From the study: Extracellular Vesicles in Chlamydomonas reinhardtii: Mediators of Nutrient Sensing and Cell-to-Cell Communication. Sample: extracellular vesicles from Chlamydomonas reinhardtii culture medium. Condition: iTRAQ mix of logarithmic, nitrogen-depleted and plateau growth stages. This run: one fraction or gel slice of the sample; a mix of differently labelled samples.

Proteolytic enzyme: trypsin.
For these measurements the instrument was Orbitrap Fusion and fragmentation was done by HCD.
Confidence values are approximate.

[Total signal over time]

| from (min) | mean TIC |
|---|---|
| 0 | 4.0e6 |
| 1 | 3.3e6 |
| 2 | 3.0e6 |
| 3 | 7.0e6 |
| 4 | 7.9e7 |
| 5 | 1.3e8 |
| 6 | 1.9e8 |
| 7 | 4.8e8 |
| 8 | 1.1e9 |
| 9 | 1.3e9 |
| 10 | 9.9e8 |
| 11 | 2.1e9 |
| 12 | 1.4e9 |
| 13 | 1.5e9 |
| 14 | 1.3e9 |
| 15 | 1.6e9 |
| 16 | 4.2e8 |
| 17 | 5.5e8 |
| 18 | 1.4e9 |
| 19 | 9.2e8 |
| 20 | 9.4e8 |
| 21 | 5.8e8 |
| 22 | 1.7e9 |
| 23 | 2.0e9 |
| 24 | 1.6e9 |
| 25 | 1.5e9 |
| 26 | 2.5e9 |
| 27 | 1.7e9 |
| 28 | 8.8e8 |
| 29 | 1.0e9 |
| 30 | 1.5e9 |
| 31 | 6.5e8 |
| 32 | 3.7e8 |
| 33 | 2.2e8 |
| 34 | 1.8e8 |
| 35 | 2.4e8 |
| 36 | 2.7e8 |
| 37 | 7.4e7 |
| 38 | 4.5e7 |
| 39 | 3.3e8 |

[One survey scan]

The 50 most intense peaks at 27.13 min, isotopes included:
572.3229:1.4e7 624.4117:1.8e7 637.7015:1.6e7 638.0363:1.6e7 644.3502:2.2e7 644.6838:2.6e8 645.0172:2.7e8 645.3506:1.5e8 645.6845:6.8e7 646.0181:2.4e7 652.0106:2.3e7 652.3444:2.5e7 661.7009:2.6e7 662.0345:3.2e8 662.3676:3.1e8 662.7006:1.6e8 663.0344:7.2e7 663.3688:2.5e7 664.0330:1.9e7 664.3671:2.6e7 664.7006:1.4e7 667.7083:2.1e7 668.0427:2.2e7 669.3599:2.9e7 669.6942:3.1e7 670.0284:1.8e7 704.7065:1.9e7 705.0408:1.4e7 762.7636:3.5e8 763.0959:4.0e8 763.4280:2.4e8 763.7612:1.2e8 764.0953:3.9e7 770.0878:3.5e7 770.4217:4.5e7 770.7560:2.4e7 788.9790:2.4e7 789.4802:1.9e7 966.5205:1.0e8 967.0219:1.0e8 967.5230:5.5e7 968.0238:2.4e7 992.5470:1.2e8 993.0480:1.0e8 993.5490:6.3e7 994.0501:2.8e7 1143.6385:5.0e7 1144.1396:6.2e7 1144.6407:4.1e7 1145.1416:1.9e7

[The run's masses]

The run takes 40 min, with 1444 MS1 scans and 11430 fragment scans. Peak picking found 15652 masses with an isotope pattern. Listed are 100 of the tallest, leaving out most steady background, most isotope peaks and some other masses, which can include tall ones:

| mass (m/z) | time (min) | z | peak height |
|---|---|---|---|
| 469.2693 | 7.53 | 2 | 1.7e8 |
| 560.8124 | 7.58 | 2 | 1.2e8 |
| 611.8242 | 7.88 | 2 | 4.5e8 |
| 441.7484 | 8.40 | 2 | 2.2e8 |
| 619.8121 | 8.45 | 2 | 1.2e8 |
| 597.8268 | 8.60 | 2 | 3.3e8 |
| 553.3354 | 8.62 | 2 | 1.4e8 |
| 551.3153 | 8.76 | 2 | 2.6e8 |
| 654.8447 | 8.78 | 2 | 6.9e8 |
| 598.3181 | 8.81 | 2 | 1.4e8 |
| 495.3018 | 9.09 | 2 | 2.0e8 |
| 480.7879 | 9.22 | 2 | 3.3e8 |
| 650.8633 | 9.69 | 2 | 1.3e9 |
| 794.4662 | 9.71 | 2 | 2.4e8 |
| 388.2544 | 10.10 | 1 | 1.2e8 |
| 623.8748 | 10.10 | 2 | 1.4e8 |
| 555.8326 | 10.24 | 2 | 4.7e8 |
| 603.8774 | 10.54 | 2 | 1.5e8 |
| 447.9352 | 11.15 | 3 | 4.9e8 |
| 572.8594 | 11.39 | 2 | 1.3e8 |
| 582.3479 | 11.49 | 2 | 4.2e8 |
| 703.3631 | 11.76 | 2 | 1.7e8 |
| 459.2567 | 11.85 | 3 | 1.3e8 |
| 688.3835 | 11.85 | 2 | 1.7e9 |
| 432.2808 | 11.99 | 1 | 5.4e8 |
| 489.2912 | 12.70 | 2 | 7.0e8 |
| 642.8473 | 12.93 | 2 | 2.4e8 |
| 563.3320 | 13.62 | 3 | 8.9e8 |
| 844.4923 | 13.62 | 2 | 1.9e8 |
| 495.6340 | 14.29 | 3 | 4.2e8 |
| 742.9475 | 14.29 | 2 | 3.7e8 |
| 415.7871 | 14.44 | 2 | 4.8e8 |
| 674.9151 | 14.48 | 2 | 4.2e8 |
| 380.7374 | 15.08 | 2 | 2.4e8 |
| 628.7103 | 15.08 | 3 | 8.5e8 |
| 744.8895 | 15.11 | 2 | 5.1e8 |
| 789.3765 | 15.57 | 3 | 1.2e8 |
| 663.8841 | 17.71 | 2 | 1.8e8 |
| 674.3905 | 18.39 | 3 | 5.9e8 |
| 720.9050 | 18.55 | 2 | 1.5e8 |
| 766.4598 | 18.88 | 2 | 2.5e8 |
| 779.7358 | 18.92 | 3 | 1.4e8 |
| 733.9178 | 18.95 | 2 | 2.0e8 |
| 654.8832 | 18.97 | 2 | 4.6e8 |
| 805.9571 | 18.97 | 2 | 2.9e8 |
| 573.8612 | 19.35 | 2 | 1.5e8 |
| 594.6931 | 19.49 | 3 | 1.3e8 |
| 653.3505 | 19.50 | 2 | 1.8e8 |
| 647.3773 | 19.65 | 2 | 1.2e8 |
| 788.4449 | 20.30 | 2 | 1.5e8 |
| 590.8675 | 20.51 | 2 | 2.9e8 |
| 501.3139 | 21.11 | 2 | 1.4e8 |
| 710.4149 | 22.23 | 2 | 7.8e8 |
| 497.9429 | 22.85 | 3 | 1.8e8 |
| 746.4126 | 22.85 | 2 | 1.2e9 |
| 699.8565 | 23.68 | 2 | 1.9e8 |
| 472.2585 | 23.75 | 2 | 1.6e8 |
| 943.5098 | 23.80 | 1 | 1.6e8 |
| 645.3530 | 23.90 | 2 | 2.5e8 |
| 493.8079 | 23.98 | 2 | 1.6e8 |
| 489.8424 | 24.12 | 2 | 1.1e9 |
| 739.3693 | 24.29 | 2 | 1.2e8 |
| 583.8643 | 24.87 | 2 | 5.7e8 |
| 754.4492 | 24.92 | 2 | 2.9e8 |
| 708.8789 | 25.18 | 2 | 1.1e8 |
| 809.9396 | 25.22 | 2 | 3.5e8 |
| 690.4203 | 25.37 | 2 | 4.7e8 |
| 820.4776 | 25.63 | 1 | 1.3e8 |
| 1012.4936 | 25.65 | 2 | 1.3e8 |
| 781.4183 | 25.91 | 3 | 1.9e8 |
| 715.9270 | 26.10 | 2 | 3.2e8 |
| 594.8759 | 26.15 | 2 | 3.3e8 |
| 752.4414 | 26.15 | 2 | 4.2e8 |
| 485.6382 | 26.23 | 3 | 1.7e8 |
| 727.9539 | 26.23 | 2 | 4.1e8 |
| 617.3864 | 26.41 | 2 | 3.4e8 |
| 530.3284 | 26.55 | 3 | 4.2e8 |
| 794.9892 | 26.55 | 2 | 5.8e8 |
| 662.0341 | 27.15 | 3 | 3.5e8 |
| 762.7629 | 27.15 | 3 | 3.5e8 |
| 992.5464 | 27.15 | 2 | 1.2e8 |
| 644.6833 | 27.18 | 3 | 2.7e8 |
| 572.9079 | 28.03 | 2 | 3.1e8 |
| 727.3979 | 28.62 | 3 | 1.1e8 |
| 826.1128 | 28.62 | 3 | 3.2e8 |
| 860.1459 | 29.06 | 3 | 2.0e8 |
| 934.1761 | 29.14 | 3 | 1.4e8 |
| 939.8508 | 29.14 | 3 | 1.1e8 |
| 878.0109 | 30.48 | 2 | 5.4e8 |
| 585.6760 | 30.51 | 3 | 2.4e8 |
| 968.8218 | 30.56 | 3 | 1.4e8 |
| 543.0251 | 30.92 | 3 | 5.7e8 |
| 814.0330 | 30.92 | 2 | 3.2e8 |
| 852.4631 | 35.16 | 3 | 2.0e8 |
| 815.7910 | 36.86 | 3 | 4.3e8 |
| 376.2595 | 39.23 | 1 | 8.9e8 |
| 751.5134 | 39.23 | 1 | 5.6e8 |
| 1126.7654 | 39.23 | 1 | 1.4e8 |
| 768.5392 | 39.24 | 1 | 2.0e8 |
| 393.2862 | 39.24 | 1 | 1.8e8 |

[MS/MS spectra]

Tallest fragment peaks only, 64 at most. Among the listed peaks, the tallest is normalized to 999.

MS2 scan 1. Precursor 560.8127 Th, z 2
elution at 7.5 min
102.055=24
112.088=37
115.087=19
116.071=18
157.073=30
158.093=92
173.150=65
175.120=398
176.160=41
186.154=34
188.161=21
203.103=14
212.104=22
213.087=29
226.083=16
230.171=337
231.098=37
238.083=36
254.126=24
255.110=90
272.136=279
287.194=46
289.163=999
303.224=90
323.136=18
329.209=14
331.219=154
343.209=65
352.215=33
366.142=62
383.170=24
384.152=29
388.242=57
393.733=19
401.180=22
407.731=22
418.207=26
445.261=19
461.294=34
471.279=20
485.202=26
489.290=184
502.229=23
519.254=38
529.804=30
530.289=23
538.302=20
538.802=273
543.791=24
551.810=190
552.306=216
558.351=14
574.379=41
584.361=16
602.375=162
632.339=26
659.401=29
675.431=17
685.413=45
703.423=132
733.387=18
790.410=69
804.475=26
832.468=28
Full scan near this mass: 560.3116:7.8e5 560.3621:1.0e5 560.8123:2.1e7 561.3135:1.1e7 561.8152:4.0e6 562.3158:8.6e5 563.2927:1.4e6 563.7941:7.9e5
Peptide call: [TMT6plex]-TGTLTENR (high, 99%)
Protein: Calcium-transporting ATPase (CHLRE_02g145100v5, A0A2K3E3U6)
Peak identities:
ion	m/z
y1	175.120
y2	289.163
y3	418.207
y4	519.254
y5	632.339
y6	733.387
y7	790.410
b1	331.219
b2	388.242
b3	489.290
b4	602.375
b5	703.423
b6	832.468
y1-NH3	158.093
y2-NH3	272.136
y3-NH3	401.180
y4-NH3	502.229
b3-H2O	471.279
b4-H2O	584.361
b5-H2O	685.413
a1	303.224
a3	461.294
a4	574.379
a5	675.431
a6	804.475
precursor-H2O^2+	551.810
precursor-NH3^2+	552.306
internal TE-CO	203.103
internal TE-H2O	213.087
internal TE	231.098
E immonium	102.055
R-NH3 immonium	112.088
whole tag	230.171

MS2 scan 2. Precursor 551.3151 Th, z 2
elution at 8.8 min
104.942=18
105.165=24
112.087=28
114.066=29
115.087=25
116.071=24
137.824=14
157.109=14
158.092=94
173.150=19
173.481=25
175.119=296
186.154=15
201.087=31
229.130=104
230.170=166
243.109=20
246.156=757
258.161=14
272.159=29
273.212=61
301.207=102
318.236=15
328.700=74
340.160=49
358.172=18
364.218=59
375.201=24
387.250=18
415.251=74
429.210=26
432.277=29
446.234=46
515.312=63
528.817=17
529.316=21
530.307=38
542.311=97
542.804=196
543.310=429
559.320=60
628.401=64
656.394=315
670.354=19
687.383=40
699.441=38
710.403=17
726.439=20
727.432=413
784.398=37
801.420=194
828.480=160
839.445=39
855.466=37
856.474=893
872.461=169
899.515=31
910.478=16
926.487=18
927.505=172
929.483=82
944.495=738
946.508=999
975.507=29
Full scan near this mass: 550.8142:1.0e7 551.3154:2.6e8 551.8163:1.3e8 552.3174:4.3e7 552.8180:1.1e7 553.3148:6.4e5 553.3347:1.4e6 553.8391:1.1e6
Peptide call: [TMT6plex]-ANQLAEAR (high, 99%)
Protein: Polycystin cation channel PKD1/PKD2 domain-containing protein (CHLRE_17g715300v5, A0A2K3CPX6)
Peak identities:
ion	m/z
y1	175.119
y2	246.156
y3	375.201
y4	446.234
y5	559.320
y6	687.383
y7	801.420
b1	301.207
b2	415.251
b3	543.310
b4	656.394
b5	727.432
b6	856.474
b7	927.505
y1-H2O	157.109
y1-NH3	158.092
y2-NH3	229.130
y3-NH3	358.172
y4-NH3	429.210
y6-NH3	670.354
y7-NH3	784.398
b5-NH3	710.403
b6-NH3	839.445
b7-NH3	910.478
a1	273.212
a3	515.312
a4	628.401
a6	828.480
a7	899.515
precursor-H2O^2+	542.311
precursor-NH3^2+	542.804
internal AE	201.087
internal NQ	243.109
R-NH3 immonium	112.087
whole tag	230.170

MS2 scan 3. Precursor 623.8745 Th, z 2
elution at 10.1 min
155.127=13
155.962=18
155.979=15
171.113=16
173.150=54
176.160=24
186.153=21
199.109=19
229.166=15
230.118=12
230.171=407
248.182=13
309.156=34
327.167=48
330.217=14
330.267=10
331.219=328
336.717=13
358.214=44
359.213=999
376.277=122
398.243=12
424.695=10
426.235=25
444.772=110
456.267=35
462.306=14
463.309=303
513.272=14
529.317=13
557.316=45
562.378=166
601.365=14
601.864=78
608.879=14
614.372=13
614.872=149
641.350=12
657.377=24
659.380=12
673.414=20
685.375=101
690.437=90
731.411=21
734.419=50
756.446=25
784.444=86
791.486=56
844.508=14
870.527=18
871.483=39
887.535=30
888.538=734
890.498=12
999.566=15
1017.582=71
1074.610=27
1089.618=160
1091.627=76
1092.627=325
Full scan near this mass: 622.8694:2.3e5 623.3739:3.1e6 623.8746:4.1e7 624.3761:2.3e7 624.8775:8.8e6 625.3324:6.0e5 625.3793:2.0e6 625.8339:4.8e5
Peptide call: [TMT6plex]-EPTQVSK[TMT6plex] (high, 99%)
Protein: Uncharacterized protein (CHLRE_02g102050v5, A0A2K3E2D1)
Peak identities:
ion	m/z
y1	376.277
y2	463.309
y3	562.378
y4	690.437
y5	791.486
y6	888.538
y6^2+	444.772
b1	359.213
b2	456.267
b3	557.316
b4	685.375
b5	784.444
b6	871.483
y4-NH3	673.414
y4-H2O^2+	336.717
y6-H2O	870.527
a1	331.219
a3	529.317
a4	657.377
a5	756.446
precursor-H2O^2+	614.872
internal PT-CO	171.113
internal PT	199.109
internal PTQ-H2O	309.156
internal PTQ	327.167
internal PTQV	426.235
internal PTQVS	513.272
whole tag	230.171

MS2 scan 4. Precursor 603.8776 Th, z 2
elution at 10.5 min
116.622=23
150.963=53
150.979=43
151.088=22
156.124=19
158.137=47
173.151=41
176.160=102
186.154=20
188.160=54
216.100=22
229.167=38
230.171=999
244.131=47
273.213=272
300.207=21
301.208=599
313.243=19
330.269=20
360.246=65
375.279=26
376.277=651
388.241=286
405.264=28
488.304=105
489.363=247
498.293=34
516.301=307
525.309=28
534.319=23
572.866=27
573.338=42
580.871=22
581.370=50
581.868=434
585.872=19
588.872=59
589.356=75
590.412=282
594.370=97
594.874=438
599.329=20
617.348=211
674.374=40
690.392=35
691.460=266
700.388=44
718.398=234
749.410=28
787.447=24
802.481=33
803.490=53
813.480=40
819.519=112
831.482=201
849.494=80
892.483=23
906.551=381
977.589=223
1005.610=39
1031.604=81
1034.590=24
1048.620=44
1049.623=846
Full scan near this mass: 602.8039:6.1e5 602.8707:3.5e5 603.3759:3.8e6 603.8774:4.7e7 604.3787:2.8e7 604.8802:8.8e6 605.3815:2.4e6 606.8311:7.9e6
Peptide call: [TMT6plex]-ASQTTLK[TMT6plex] (high, 99%)
Protein: Uncharacterized protein (CHLRE_18g750047v5, A0A2K3CNK7)
Peak identities:
ion	m/z
y1	376.277
y2	489.363
y3	590.412
y4	691.460
y5	819.519
y6	906.551
b1	301.208
b2	388.241
b3	516.301
b4	617.348
b5	718.398
b6	831.482
b3-H2O	498.293
b5-H2O	700.388
a1	273.213
a2	360.246
a3	488.304
a4	589.356
a6	803.490
precursor-H2O^2+	594.874
internal SQ	216.100
whole tag	230.171

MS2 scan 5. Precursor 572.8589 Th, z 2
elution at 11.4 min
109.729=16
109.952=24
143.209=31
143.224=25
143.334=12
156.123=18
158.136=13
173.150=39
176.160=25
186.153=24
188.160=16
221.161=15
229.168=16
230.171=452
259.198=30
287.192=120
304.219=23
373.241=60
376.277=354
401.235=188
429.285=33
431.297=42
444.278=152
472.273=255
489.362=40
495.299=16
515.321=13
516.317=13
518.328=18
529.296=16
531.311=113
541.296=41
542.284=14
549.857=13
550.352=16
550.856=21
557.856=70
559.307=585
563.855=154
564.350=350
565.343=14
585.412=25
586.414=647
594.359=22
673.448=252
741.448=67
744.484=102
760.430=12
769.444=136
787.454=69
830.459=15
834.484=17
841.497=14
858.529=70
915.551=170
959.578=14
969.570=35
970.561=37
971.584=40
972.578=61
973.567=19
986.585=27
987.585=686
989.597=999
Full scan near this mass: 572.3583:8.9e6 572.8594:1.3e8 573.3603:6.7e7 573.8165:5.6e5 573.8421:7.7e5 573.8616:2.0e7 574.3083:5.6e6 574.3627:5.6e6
Peptide call: [TMT6plex]-GNASPLK[TMT6plex] (high, 99%)
Protein: Ion transport domain-containing protein (CHLRE_10g434600v5, A0A2K3DA34)
Peak identities:
ion	m/z
y1	376.277
y2	489.362
y3	586.414
y4	673.448
y5	744.484
y6	858.529
b1	287.192
b2	401.235
b3	472.273
b4	559.307
b6	769.444
y6-NH3	841.497
b4-H2O	541.296
b4-NH3	542.284
a1	259.198
a2	373.241
a3	444.278
a4	531.311
a6	741.448
precursor-H2O^2+	563.855
precursor-NH3^2+	564.350
whole tag	230.171

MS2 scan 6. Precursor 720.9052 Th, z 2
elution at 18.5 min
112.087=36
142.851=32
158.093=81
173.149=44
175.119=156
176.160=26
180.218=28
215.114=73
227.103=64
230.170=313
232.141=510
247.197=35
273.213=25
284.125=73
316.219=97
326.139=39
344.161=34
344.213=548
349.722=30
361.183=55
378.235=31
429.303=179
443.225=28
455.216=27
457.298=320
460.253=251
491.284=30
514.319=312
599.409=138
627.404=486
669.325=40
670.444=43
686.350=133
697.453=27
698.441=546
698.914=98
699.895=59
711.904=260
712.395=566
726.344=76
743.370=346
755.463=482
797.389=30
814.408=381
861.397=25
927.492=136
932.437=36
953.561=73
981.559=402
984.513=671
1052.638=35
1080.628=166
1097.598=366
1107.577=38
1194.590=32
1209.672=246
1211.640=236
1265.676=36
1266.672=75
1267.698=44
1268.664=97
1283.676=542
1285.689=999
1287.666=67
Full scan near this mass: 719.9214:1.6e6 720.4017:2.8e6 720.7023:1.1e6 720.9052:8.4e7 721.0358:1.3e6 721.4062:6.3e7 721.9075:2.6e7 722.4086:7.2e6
Peptide call: [TMT6plex]-NLGLAGPEVEGR (high, 99%)
Protein: Pherophorin domain-containing protein (CHLRE_24g755997v5, A0A2K3CN56)
Peak identities:
ion	m/z
y1	175.119
y2	232.141
y3	361.183
y4	460.253
y6	686.350
y7	743.370
y8	814.408
y9	927.492
y10	984.513
y11	1097.598
b1	344.213
b2	457.298
b3	514.319
b4	627.404
b5	698.441
b6	755.463
b8	981.559
b9	1080.628
b10	1209.672
y1-NH3	158.093
y2-NH3	215.114
y3-NH3	344.161
y4-NH3	443.225
y6-NH3	669.325
y7-NH3	726.344
a1	316.219
a2	429.303
a4	599.409
a5	670.444
a8	953.561
a9	1052.638
precursor-H2O^2+	711.904
precursor-NH3^2+	712.395
internal PE	227.103
internal GPE	284.125
internal PEVE	455.216
R-NH3 immonium	112.087
whole tag	230.170

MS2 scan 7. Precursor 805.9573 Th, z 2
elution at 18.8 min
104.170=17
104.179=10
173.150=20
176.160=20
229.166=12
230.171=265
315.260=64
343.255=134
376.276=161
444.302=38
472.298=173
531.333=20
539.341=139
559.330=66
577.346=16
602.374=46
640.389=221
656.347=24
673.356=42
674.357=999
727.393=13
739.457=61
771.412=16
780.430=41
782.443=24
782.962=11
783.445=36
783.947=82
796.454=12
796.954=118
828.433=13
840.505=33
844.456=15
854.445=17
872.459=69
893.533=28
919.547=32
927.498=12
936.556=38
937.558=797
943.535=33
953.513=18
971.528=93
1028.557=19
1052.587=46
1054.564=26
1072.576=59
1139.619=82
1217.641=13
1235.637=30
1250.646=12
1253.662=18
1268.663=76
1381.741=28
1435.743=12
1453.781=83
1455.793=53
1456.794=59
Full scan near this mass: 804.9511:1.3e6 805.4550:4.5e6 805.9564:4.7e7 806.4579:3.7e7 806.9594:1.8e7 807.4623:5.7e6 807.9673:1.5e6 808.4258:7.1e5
Peptide call: [TMT6plex]-LESDPTVTYK[TMT6plex] (high, 99%)
Protein: Uncharacterized protein (CHLRE_07g321400v5, A0A2K3DJ22)
Peak identities:
ion	m/z
y1	376.276
y2	539.341
y3	640.389
y4	739.457
y5	840.505
y6	937.558
y7	1052.587
y8	1139.619
y9	1268.663
b1	343.255
b2	472.298
b3	559.330
b4	674.357
b5	771.412
b6	872.459
b7	971.528
b8	1072.576
b9	1235.637
y6-H2O	919.547
y9-H2O	1250.646
b4-H2O	656.347
b6-H2O	854.445
b7-H2O	953.513
b8-H2O	1054.564
a1	315.260
a2	444.302
a3	531.333
a7	943.535
precursor-H2O^2+	796.954
whole tag	230.171

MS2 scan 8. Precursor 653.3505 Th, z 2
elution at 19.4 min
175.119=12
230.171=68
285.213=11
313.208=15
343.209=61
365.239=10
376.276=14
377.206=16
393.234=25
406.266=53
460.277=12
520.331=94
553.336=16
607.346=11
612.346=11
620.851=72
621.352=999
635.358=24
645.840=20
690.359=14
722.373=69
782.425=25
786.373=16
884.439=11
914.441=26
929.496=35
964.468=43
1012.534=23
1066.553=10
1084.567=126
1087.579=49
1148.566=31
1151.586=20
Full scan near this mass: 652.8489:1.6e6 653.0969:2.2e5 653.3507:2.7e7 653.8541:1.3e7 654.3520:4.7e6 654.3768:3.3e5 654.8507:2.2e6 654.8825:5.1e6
Peptide call: [TMT6plex]-M[Oxidation]FFDGSK[TMT6plex] (fairly high, 90%)
Protein: Cell wall glycoprotein GP2 (gp2, A1KR25)
Peak identities:
ion	m/z
y1	376.276
y3	520.331
y4	635.358
y5	782.425
y6	929.496
b1	377.206
b4	786.373
b2-CH4SO	460.277
b3-CH4SO	607.346
b4-CH4SO	722.373
precursor-CH4SO^2+	621.352
whole tag	230.171

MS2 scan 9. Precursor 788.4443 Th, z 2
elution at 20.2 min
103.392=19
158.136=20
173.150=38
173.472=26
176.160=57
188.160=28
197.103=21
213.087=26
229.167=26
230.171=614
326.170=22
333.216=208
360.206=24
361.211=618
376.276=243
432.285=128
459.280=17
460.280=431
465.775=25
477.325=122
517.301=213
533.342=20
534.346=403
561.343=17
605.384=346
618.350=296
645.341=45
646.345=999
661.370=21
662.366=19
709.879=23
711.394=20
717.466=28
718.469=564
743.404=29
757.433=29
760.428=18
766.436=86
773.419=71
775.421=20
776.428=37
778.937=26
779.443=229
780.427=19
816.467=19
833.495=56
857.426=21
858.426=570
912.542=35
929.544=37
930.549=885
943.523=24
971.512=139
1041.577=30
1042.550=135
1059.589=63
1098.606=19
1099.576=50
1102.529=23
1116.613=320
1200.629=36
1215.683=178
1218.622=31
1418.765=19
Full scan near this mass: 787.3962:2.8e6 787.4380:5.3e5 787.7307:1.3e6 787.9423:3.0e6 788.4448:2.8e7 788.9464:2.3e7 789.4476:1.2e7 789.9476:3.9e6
Peptide call: [TMT6plex]-MVGEPDIAGTK[TMT6plex] (high, 99%)
Protein: Vegetative cell wall protein gp1 (GP1, Q9FPQ6)
Peak identities:
ion	m/z
y1	376.276
y2	477.325
y3	534.346
y4	605.384
y5	718.469
y6	833.495
y7	930.549
y7^2+	465.775
y8	1059.589
y9	1116.613
y10	1215.683
b1	361.211
b2	460.280
b3	517.301
b4	646.345
b5	743.404
b6	858.426
b7	971.512
b8	1042.550
b9	1099.576
y6-NH3	816.467
y7-H2O	912.542
y8-H2O	1041.577
y9-H2O	1098.606
a1	333.216
a2	432.285
a4	618.350
precursor-H2O^2+	779.443
internal PD	213.087
internal PDI	326.170
whole tag	230.171

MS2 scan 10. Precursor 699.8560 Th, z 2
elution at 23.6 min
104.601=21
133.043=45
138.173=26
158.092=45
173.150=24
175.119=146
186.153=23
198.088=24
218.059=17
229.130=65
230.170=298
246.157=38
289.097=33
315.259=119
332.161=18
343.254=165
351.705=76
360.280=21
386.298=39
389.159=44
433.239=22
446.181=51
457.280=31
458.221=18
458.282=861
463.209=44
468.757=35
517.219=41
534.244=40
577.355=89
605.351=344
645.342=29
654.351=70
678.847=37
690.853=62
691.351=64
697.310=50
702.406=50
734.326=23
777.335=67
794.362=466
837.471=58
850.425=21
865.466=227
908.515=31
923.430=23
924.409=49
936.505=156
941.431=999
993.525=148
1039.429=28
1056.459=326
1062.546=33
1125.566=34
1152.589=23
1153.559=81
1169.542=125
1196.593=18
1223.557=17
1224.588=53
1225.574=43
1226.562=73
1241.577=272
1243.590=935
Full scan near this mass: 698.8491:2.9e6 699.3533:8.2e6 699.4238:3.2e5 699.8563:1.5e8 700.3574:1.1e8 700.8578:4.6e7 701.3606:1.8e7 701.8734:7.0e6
Peptide call: [TMT6plex]-LDFPYAGC[Carbamidomethyl]AR (high, 99%)
Protein: Pherophorin domain-containing protein (CHLRE_05g238650v5, A0A2K3DT03)
Peak identities:
ion	m/z
y1	175.119
y2	246.157
y4	463.209
y5	534.244
y6	697.310
y7	794.362
y8	941.431
y9	1056.459
b1	343.254
b2	458.282
b3	605.351
b4	702.406
b5	865.466
b6	936.505
b7	993.525
b8	1153.559
b9	1224.588
y1-NH3	158.092
y2-NH3	229.130
y3-NH3	389.159
y4-NH3	446.181
y5-NH3	517.219
y7-NH3	777.335
y8-NH3	924.409
y9-NH3	1039.429
a1	315.259
a3	577.355
a5	837.471
a6	908.515
a8	1125.566
a9	1196.593
precursor-H2O^2+	690.853
internal GC[Carbamidomethyl]	218.059
internal AGC[Carbamidomethyl]	289.097
internal PYA	332.161
C(cam) immonium	133.043
whole tag	230.170
precursor-H2O^2+ isotope	691.351

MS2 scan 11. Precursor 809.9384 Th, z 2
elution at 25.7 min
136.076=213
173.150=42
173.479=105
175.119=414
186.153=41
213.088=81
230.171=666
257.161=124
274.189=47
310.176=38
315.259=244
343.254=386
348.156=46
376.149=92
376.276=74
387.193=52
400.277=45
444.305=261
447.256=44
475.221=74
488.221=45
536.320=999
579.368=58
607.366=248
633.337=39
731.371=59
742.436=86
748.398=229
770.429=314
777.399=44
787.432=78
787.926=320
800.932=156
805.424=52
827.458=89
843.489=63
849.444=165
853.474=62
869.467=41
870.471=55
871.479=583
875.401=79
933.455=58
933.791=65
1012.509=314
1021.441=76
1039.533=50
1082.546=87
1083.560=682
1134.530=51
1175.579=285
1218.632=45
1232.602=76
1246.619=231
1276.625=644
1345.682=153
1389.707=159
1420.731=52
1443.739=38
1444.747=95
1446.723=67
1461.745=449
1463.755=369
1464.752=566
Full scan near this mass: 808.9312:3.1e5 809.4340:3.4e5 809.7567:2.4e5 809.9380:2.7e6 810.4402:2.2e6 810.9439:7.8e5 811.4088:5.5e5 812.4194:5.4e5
Peptide call: [TMT6plex]-LTYYTPDYVVR (high, 99%)
Protein: Ribulose bisphosphate carboxylase large chain (rbcL, P00877)
Peak identities:
ion	m/z
y1	175.119
y2	274.189
y4	536.320
y6	748.398
y7	849.444
y8	1012.509
y9	1175.579
y10	1276.625
b1	343.254
b2	444.305
b3	607.366
b4	770.429
b5	871.479
b7	1083.560
b8	1246.619
b9	1345.682
b10	1444.747
y2-NH3	257.161
y5-H2O	633.337
y6-NH3	731.371
b5-H2O	853.474
a1	315.259
a3	579.368
a4	742.436
a8	1218.632
precursor-H2O^2+	800.932
internal PD	213.088
internal PDY	376.149
internal PDYV	475.221
Y immonium	136.076
whole tag	230.171

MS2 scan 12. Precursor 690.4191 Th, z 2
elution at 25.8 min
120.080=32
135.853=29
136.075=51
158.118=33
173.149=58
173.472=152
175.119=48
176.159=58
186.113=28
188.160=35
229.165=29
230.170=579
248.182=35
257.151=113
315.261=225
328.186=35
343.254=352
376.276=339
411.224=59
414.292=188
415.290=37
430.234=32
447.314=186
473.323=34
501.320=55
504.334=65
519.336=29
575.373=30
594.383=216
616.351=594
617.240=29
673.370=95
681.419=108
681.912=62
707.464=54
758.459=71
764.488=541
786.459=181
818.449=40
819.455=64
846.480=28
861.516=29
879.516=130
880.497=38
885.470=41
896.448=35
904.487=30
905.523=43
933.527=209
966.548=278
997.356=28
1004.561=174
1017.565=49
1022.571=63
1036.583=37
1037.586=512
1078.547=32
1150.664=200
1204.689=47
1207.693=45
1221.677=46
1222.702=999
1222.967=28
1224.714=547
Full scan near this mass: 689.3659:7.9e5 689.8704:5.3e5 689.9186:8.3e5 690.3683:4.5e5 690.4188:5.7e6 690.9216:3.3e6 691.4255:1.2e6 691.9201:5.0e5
Peptide call: [TMT6plex]-IASDGLFAK[TMT6plex] (high, 99%)
Protein: Hydroxyproline-rich cell wall protein (CHLRE_16g693600v5, A0A2K3CSD7)
Peak identities:
ion	m/z
y1	376.276
y2	447.314
y3	594.383
y4	707.464
y5	764.488
y6	879.516
y7	966.548
y8	1037.586
b1	343.254
b2	414.292
b3	501.320
b4	616.351
b5	673.370
b6	786.459
b7	933.527
b8	1004.561
a1	315.261
a6	758.459
precursor-H2O^2+	681.419
precursor-NH3^2+	681.912
F immonium	120.080
whole tag	230.170

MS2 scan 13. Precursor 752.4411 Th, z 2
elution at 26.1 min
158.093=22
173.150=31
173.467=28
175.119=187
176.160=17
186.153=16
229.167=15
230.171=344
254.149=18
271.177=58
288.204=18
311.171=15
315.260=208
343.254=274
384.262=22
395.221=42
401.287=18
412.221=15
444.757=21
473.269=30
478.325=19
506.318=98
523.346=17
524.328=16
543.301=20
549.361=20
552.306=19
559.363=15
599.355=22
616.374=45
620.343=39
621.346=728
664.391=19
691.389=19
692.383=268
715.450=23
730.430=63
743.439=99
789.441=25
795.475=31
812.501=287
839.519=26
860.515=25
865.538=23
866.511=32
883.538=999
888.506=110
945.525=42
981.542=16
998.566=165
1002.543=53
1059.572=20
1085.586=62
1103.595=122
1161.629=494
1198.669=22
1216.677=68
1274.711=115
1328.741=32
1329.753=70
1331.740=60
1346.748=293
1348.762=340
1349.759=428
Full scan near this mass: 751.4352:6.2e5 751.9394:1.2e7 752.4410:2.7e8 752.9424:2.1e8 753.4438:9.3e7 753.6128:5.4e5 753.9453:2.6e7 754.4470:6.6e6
Peptide call: [TMT6plex]-IYDAPVGGTLLR (high, 99%)
Protein: Tyrosine-protein kinase ephrin type A/B receptor-like domain-containing protein (CHLRE_16g650600v5, A8J9H7)
Peak identities:
ion	m/z
y1	175.119
y2	288.204
y3	401.287
y5	559.363
y6	616.374
y7	715.450
y8	812.501
y9	883.538
y10	998.566
y11	1161.629
b1	343.254
b2	506.318
b3	621.346
b4	692.383
b5	789.441
b6	888.506
b7	945.525
b8	1002.543
b9	1103.595
b10	1216.677
b11	1329.753
y1-NH3	158.093
y2-NH3	271.177
y3-NH3	384.262
y6-NH3	599.355
y8-NH3	795.475
y9-NH3	866.511
y10-NH3	981.542
b9-H2O	1085.586
b10-H2O	1198.669
a1	315.260
a2	478.325
a4	664.391
a6	860.515
precursor-H2O^2+	743.439
internal PVG	254.149
internal PVGG	311.171
internal PVGGT	412.221
whole tag	230.171

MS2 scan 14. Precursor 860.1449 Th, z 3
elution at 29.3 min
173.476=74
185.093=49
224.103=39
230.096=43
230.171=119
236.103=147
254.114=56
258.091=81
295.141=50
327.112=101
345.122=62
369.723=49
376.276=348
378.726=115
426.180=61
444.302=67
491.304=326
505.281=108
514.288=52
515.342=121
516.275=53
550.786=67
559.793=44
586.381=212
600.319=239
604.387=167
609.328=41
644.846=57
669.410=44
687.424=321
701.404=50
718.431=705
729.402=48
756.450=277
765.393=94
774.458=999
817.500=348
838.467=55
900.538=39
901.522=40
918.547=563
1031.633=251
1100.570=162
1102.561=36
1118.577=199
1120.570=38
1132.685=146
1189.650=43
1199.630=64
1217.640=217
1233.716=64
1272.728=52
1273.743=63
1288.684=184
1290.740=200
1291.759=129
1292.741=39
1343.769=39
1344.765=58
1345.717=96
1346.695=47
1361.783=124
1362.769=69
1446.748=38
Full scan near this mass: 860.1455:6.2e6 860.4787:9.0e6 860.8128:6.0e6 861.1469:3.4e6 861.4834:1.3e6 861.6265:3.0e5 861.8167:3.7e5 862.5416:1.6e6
Peptide call: [TMT6plex]-TLAATSPC[Carbamidomethyl]SVAGTTLTVNLDK[TMT6plex] (high, 99%)
Protein: Uncharacterized protein (CHLRE_09g392867v5, A0A2K3DCH9)
Peak identities:
ion	m/z
y1	376.276
y2	491.304
y3	604.387
y4	718.431
y5	817.500
y6	918.547
y7	1031.633
y8	1132.685
y9	1233.716
y10	1290.740
y11	1361.783
b2	444.302
b3	515.342
b4	586.381
b5	687.424
b6	774.458
b9	1118.577
b10	1217.640
b11	1288.684
b13	1446.748
y4-NH3	701.404
y6-H2O	900.538
y6-NH3	901.522
y10-H2O	1272.728
y11-H2O	1343.769
y11-NH3	1344.765
b5-H2O	669.410
b6-H2O	756.450
b9-H2O	1100.570
b10-H2O	1199.630
a10	1189.650
internal SP	185.093
internal PC[Carbamidomethyl]-CO	230.096
internal PC[Carbamidomethyl]	258.091
internal SPC[Carbamidomethyl]-H2O	327.112
internal SPC[Carbamidomethyl]	345.122
whole tag	230.171

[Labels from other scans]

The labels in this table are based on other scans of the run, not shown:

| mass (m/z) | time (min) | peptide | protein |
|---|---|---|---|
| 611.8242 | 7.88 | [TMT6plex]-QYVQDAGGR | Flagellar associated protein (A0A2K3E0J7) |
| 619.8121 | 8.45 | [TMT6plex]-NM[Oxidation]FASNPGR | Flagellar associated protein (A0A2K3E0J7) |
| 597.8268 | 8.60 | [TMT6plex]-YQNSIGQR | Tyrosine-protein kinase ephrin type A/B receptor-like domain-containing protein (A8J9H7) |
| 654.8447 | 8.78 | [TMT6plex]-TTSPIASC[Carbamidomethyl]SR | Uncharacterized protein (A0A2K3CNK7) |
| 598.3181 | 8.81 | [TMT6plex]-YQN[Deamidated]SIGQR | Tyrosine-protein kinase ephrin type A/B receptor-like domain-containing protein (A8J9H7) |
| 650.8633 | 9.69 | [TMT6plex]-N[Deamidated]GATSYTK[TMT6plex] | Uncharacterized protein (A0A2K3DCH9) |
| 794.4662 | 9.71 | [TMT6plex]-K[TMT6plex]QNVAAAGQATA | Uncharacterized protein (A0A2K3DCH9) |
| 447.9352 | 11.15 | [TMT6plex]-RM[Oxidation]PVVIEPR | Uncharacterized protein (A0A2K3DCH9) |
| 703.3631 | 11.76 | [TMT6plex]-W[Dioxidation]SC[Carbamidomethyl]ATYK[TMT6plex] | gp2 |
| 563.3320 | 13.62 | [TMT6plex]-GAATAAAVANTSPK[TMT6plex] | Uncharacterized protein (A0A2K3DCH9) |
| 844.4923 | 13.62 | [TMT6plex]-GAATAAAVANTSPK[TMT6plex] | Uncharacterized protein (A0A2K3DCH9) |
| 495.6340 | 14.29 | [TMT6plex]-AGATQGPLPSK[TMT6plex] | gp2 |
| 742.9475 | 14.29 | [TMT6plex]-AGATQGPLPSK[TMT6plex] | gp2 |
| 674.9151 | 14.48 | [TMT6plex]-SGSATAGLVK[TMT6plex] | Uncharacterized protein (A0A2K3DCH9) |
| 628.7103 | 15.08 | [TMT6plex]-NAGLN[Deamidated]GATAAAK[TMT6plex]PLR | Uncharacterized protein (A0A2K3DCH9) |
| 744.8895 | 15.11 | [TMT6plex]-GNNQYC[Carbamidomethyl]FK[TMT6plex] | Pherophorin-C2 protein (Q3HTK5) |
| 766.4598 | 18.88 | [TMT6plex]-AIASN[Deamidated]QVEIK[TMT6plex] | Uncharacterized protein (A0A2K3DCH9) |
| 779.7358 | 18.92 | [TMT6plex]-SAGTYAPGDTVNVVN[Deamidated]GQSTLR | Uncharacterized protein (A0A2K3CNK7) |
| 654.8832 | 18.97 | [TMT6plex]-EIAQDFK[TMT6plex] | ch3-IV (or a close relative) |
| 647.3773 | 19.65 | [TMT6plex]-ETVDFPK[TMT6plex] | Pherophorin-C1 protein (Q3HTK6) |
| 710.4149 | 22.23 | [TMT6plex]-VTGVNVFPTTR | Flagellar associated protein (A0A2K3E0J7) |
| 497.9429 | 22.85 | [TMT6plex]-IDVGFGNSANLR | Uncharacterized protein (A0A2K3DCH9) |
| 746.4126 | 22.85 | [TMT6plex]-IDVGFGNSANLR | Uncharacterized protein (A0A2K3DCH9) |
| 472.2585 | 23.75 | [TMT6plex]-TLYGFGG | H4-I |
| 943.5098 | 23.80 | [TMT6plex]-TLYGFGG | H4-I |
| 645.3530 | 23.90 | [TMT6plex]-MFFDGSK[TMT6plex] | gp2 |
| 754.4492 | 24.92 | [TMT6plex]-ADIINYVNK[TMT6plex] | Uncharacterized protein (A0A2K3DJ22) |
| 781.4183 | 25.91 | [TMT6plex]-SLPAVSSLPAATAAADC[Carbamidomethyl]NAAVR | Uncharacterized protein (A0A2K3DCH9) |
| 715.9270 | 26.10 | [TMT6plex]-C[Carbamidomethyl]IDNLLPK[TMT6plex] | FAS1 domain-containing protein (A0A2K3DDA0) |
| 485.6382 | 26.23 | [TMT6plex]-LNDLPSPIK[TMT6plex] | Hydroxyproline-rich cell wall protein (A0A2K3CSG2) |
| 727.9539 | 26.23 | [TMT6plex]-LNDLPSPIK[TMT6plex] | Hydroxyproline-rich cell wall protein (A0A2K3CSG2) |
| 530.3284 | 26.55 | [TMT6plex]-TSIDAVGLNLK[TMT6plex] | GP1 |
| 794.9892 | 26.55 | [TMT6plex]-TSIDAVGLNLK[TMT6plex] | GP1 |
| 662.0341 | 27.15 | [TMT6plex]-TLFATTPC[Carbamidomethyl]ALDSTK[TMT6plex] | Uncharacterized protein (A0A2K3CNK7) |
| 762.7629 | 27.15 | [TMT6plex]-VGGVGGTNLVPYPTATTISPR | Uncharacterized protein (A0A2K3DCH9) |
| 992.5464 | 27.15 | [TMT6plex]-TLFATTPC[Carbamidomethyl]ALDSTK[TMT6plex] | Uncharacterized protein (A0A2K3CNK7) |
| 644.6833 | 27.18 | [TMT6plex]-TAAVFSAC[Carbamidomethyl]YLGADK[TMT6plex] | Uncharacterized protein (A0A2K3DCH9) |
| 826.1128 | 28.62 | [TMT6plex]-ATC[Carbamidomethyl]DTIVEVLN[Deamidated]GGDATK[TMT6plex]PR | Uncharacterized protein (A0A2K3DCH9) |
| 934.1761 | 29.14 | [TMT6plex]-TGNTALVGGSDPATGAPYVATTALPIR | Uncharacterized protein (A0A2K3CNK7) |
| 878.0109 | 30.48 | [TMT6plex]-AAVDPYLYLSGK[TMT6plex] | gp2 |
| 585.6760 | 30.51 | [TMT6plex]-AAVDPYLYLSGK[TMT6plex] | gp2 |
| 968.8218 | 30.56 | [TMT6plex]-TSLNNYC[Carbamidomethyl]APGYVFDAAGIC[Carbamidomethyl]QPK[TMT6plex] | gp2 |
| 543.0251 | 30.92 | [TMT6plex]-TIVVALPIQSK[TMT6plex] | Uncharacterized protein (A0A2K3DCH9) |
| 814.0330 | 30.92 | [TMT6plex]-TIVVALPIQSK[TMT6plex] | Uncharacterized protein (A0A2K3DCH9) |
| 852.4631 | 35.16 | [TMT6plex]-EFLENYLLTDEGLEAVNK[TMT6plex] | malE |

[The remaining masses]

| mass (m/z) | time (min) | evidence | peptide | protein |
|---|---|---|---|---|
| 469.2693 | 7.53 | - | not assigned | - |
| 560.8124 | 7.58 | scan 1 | [TMT6plex]-TGTLTENR | Calcium-transporting ATPase (A0A2K3E3U6) |
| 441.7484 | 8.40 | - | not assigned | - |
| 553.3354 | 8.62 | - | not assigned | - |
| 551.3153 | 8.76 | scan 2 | [TMT6plex]-ANQLAEAR | Polycystin cation channel PKD1/PKD2 domain-containing protein (A0A2K3CPX6) |
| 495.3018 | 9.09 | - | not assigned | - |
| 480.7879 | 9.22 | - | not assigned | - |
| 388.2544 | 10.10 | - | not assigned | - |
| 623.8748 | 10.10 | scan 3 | [TMT6plex]-EPTQVSK[TMT6plex] | Uncharacterized protein (A0A2K3E2D1) |
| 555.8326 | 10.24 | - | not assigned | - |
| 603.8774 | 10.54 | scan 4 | [TMT6plex]-ASQTTLK[TMT6plex] | Uncharacterized protein (A0A2K3CNK7) |
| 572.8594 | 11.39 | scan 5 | [TMT6plex]-GNASPLK[TMT6plex] | Ion transport domain-containing protein (A0A2K3DA34) |
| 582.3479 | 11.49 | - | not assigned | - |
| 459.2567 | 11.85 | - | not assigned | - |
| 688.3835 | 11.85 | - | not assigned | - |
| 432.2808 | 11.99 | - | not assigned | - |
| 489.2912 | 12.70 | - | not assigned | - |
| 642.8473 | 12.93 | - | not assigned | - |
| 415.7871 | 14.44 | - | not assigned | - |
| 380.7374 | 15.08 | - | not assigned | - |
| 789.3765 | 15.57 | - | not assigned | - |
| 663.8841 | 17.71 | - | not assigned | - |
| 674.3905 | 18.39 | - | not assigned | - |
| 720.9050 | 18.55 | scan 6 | [TMT6plex]-NLGLAGPEVEGR | Pherophorin domain-containing protein (A0A2K3CN56) |
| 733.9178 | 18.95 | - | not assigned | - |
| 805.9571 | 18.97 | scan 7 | [TMT6plex]-LESDPTVTYK[TMT6plex] | Uncharacterized protein (A0A2K3DJ22) |
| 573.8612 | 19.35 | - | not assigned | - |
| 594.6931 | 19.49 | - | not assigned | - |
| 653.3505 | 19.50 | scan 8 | [TMT6plex]-M[Oxidation]FFDGSK[TMT6plex] | gp2 |
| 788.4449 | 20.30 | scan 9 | [TMT6plex]-MVGEPDIAGTK[TMT6plex] | GP1 |
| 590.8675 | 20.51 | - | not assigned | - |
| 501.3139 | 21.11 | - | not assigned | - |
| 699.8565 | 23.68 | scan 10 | [TMT6plex]-LDFPYAGC[Carbamidomethyl]AR | Pherophorin domain-containing protein (A0A2K3DT03) |
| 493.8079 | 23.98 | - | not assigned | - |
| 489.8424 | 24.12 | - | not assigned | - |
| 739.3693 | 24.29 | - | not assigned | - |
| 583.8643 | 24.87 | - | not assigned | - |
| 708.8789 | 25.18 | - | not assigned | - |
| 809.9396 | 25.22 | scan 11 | [TMT6plex]-LTYYTPDYVVR | rbcL |
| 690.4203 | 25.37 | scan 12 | [TMT6plex]-IASDGLFAK[TMT6plex] | Hydroxyproline-rich cell wall protein (A0A2K3CSD7) |
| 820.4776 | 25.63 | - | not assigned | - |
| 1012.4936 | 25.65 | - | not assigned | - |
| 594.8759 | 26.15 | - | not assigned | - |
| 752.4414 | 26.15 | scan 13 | [TMT6plex]-IYDAPVGGTLLR | Tyrosine-protein kinase ephrin type A/B receptor-like domain-containing protein (A8J9H7) |
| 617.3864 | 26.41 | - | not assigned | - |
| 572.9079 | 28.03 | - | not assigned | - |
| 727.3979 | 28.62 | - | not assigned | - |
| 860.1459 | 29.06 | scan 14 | [TMT6plex]-TLAATSPC[Carbamidomethyl]SVAGTTLTVNLDK[TMT6plex] | Uncharacterized protein (A0A2K3DCH9) |
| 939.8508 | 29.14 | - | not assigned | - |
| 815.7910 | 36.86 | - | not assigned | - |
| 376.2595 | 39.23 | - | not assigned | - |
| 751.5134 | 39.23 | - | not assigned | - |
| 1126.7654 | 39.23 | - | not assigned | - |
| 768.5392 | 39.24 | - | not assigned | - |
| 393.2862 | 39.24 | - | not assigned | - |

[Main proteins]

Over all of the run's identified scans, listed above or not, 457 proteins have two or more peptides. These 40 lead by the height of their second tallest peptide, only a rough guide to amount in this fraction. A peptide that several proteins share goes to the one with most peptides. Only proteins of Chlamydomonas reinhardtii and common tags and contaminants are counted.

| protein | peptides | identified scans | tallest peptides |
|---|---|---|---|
| Uncharacterized protein (CHLRE_09g392867v5, A0A2K3DCH9) | 116 | 248 | 1.3e9 1.2e9 8.9e8 |
| Flagellar associated protein (CHLRE_02g081050v5, A0A2K3E0J7) | 9 | 24 | 7.8e8 4.5e8 1.2e8 |
| Cell wall glycoprotein GP2 (gp2, A1KR25) | 21 | 70 | 5.4e8 4.2e8 2.5e8 |
| Uncharacterized protein (CHLRE_18g750047v5, A0A2K3CNK7) | 30 | 64 | 6.9e8 3.5e8 1.5e8 |
| Tyrosine-protein kinase ephrin type A/B receptor-like domain-containing protein (CHLRE_16g650600v5, A8J9H7) | 16 | 31 | 4.2e8 3.3e8 1.1e8 |
| Uncharacterized protein (CHLRE_07g321400v5, A0A2K3DJ22) | 22 | 44 | 2.9e8 2.9e8 6.9e7 |
| Vegetative cell wall protein gp1 (GP1, Q9FPQ6) | 6 | 18 | 5.8e8 1.5e8 8.8e7 |
| FAS1 domain-containing protein (CHLRE_09g394200v5, A0A2K3DDA0) | 16 | 37 | 3.2e8 9.1e7 6.1e7 |
| Polycystin cation channel PKD1/PKD2 domain-containing protein (CHLRE_17g715300v5, A0A2K3CPX6) | 10 | 18 | 2.6e8 7.6e7 4.5e7 |
| Ion transport domain-containing protein (CHLRE_10g434600v5, A0A2K3DA34) | 14 | 20 | 1.3e8 6.8e7 3.6e7 |
| Maltose/maltodextrin-binding periplasmic protein (malE, P0AEX9, Escherichia coli) | 9 | 23 | 2.0e8 6.6e7 4.0e7 |
| Ribulose bisphosphate carboxylase large chain (rbcL, P00877) | 7 | 15 | 3.5e8 6.1e7 3.3e7 |
| Uncharacterized protein (CHLRE_13g577352v5, A0A2K3D081) | 5 | 9 | 7.5e7 5.4e7 1.6e7 |
| Pherophorin-C1 protein (Q3HTK6) | 5 | 9 | 1.2e8 5.4e7 5.9e6 |
| Uncharacterized protein (CHLRE_01g002500v5, A0A2K3E4T1) | 3 | 6 | 1.0e8 5.3e7 5.7e6 |
| Pherophorin domain-containing protein (CHLRE_12g549000v5, A8IYF5) | 6 | 9 | 8.1e7 5.1e7 2.8e7 |
| Keratin, type II cytoskeletal 1 (KRT1, P04264, Homo sapiens), a common contaminant | 3 | 6 | 9.9e7 3.2e7 3.1e7 |
| FAS1 domain-containing protein (CHLRE_17g745097v5, A0A2K3CS22) | 4 | 4 | 4.0e7 3.2e7 1.1e7 |
| Elongation factor Tu, chloroplastic (CHLRE_12g498600v5, A0A2K3D3E1) | 8 | 17 | 7.7e7 2.9e7 2.2e7 |
| Histone H3 type 3 (ch3-IV, P50564) (or a close relative) | 3 | 7 | 4.6e8 2.8e7 2.4e6 |
| Small ribosomal subunit protein eS1 (CHLREDRAFT_168484, A8HS48) | 5 | 8 | 1.0e8 2.4e7 1.7e7 |
| 1,3-beta-glucan synthase (CHLRE_13g574900v5, A0A2K3CZX6) | 8 | 12 | 3.7e7 2.3e7 1.4e7 |
| Mitochondrial cardiolipin hydrolase (CHLREDRAFT_190403, A8IW99) | 5 | 7 | 4.3e7 2.3e7 4.1e6 |
| Uncharacterized protein (CHLRE_10g417700v5, A8ID84) | 5 | 7 | 3.7e7 2.1e7 9.2e6 |
| Fibrocystin-L (CHLRE_07g340450v5, A0A2K3DKH4) | 15 | 23 | 2.1e7 2.0e7 1.6e7 |
| SAM domain-containing protein (CHLRE_16g687966v5, A0A2K3CW66) | 6 | 8 | 2.1e7 2.0e7 6.9e6 |
| Tubulin beta-1/beta-2 chain (TUBB1, P04690) | 5 | 7 | 2.2e7 2.0e7 1.2e6 |
| Pherophorin domain-containing protein (CHLRE_24g755997v5, A0A2K3CN56) | 4 | 7 | 1.5e8 1.9e7 4.0e6 |
| 60S ribosomal protein L13 (CHLRE_14g630100v5, A8IUV7) | 2 | 2 | 5.9e7 1.9e7 |
| Golgi apparatus protein 1 (CHLRE_12g512000v5, A0A2K3D2H8) | 8 | 10 | 2.5e7 1.8e7 1.5e7 |
| Adenosylhomocysteinase (CHLRE_03g204250v5, A8IXE0) | 5 | 9 | 3.1e7 1.8e7 1.7e7 |
| Pherophorin domain-containing protein (CHLRE_17g696700v5, A0A2K3CNM5) | 5 | 8 | 1.1e8 1.8e7 1.2e7 |
| Large ribosomal subunit protein uL4 C-terminal domain-containing protein (CHLRE_09g397697v5, A8J0I0) | 6 | 7 | 2.5e7 1.8e7 8.8e6 |
| Oxygen-evolving enhancer protein 1, chloroplastic (PSBO, P12853) | 3 | 6 | 3.0e7 1.7e7 3.6e6 |
| Pherophorin domain-containing protein (CHLRE_05g238687v5, A0A2K3DT09) | 3 | 4 | 8.0e7 1.7e7 3.1e5 |
| Glutathione S-transferase class-mu 26 kDa isozyme (P08515, Schistosoma japonicum) | 4 | 10 | 2.8e7 1.6e7 2.0e6 |
| ABC transporter domain-containing protein (CHLRE_14g613950v5, A0A2K3CXF5) | 5 | 7 | 3.0e7 1.6e7 2.0e6 |
| Intraflagellar transport protein 122 homolog (IFT122, H9CTG6) | 9 | 12 | 1.5e7 1.5e7 1.0e7 |
| Pherophorin domain-containing protein (CHLRE_11g468800v5, A0A2K3D874) | 3 | 4 | 1.5e7 1.5e7 0 |
| Uncharacterized protein (CHLRE_09g406600v5, A8J7S1) | 5 | 10 | 3.7e7 1.4e7 8.5e6 |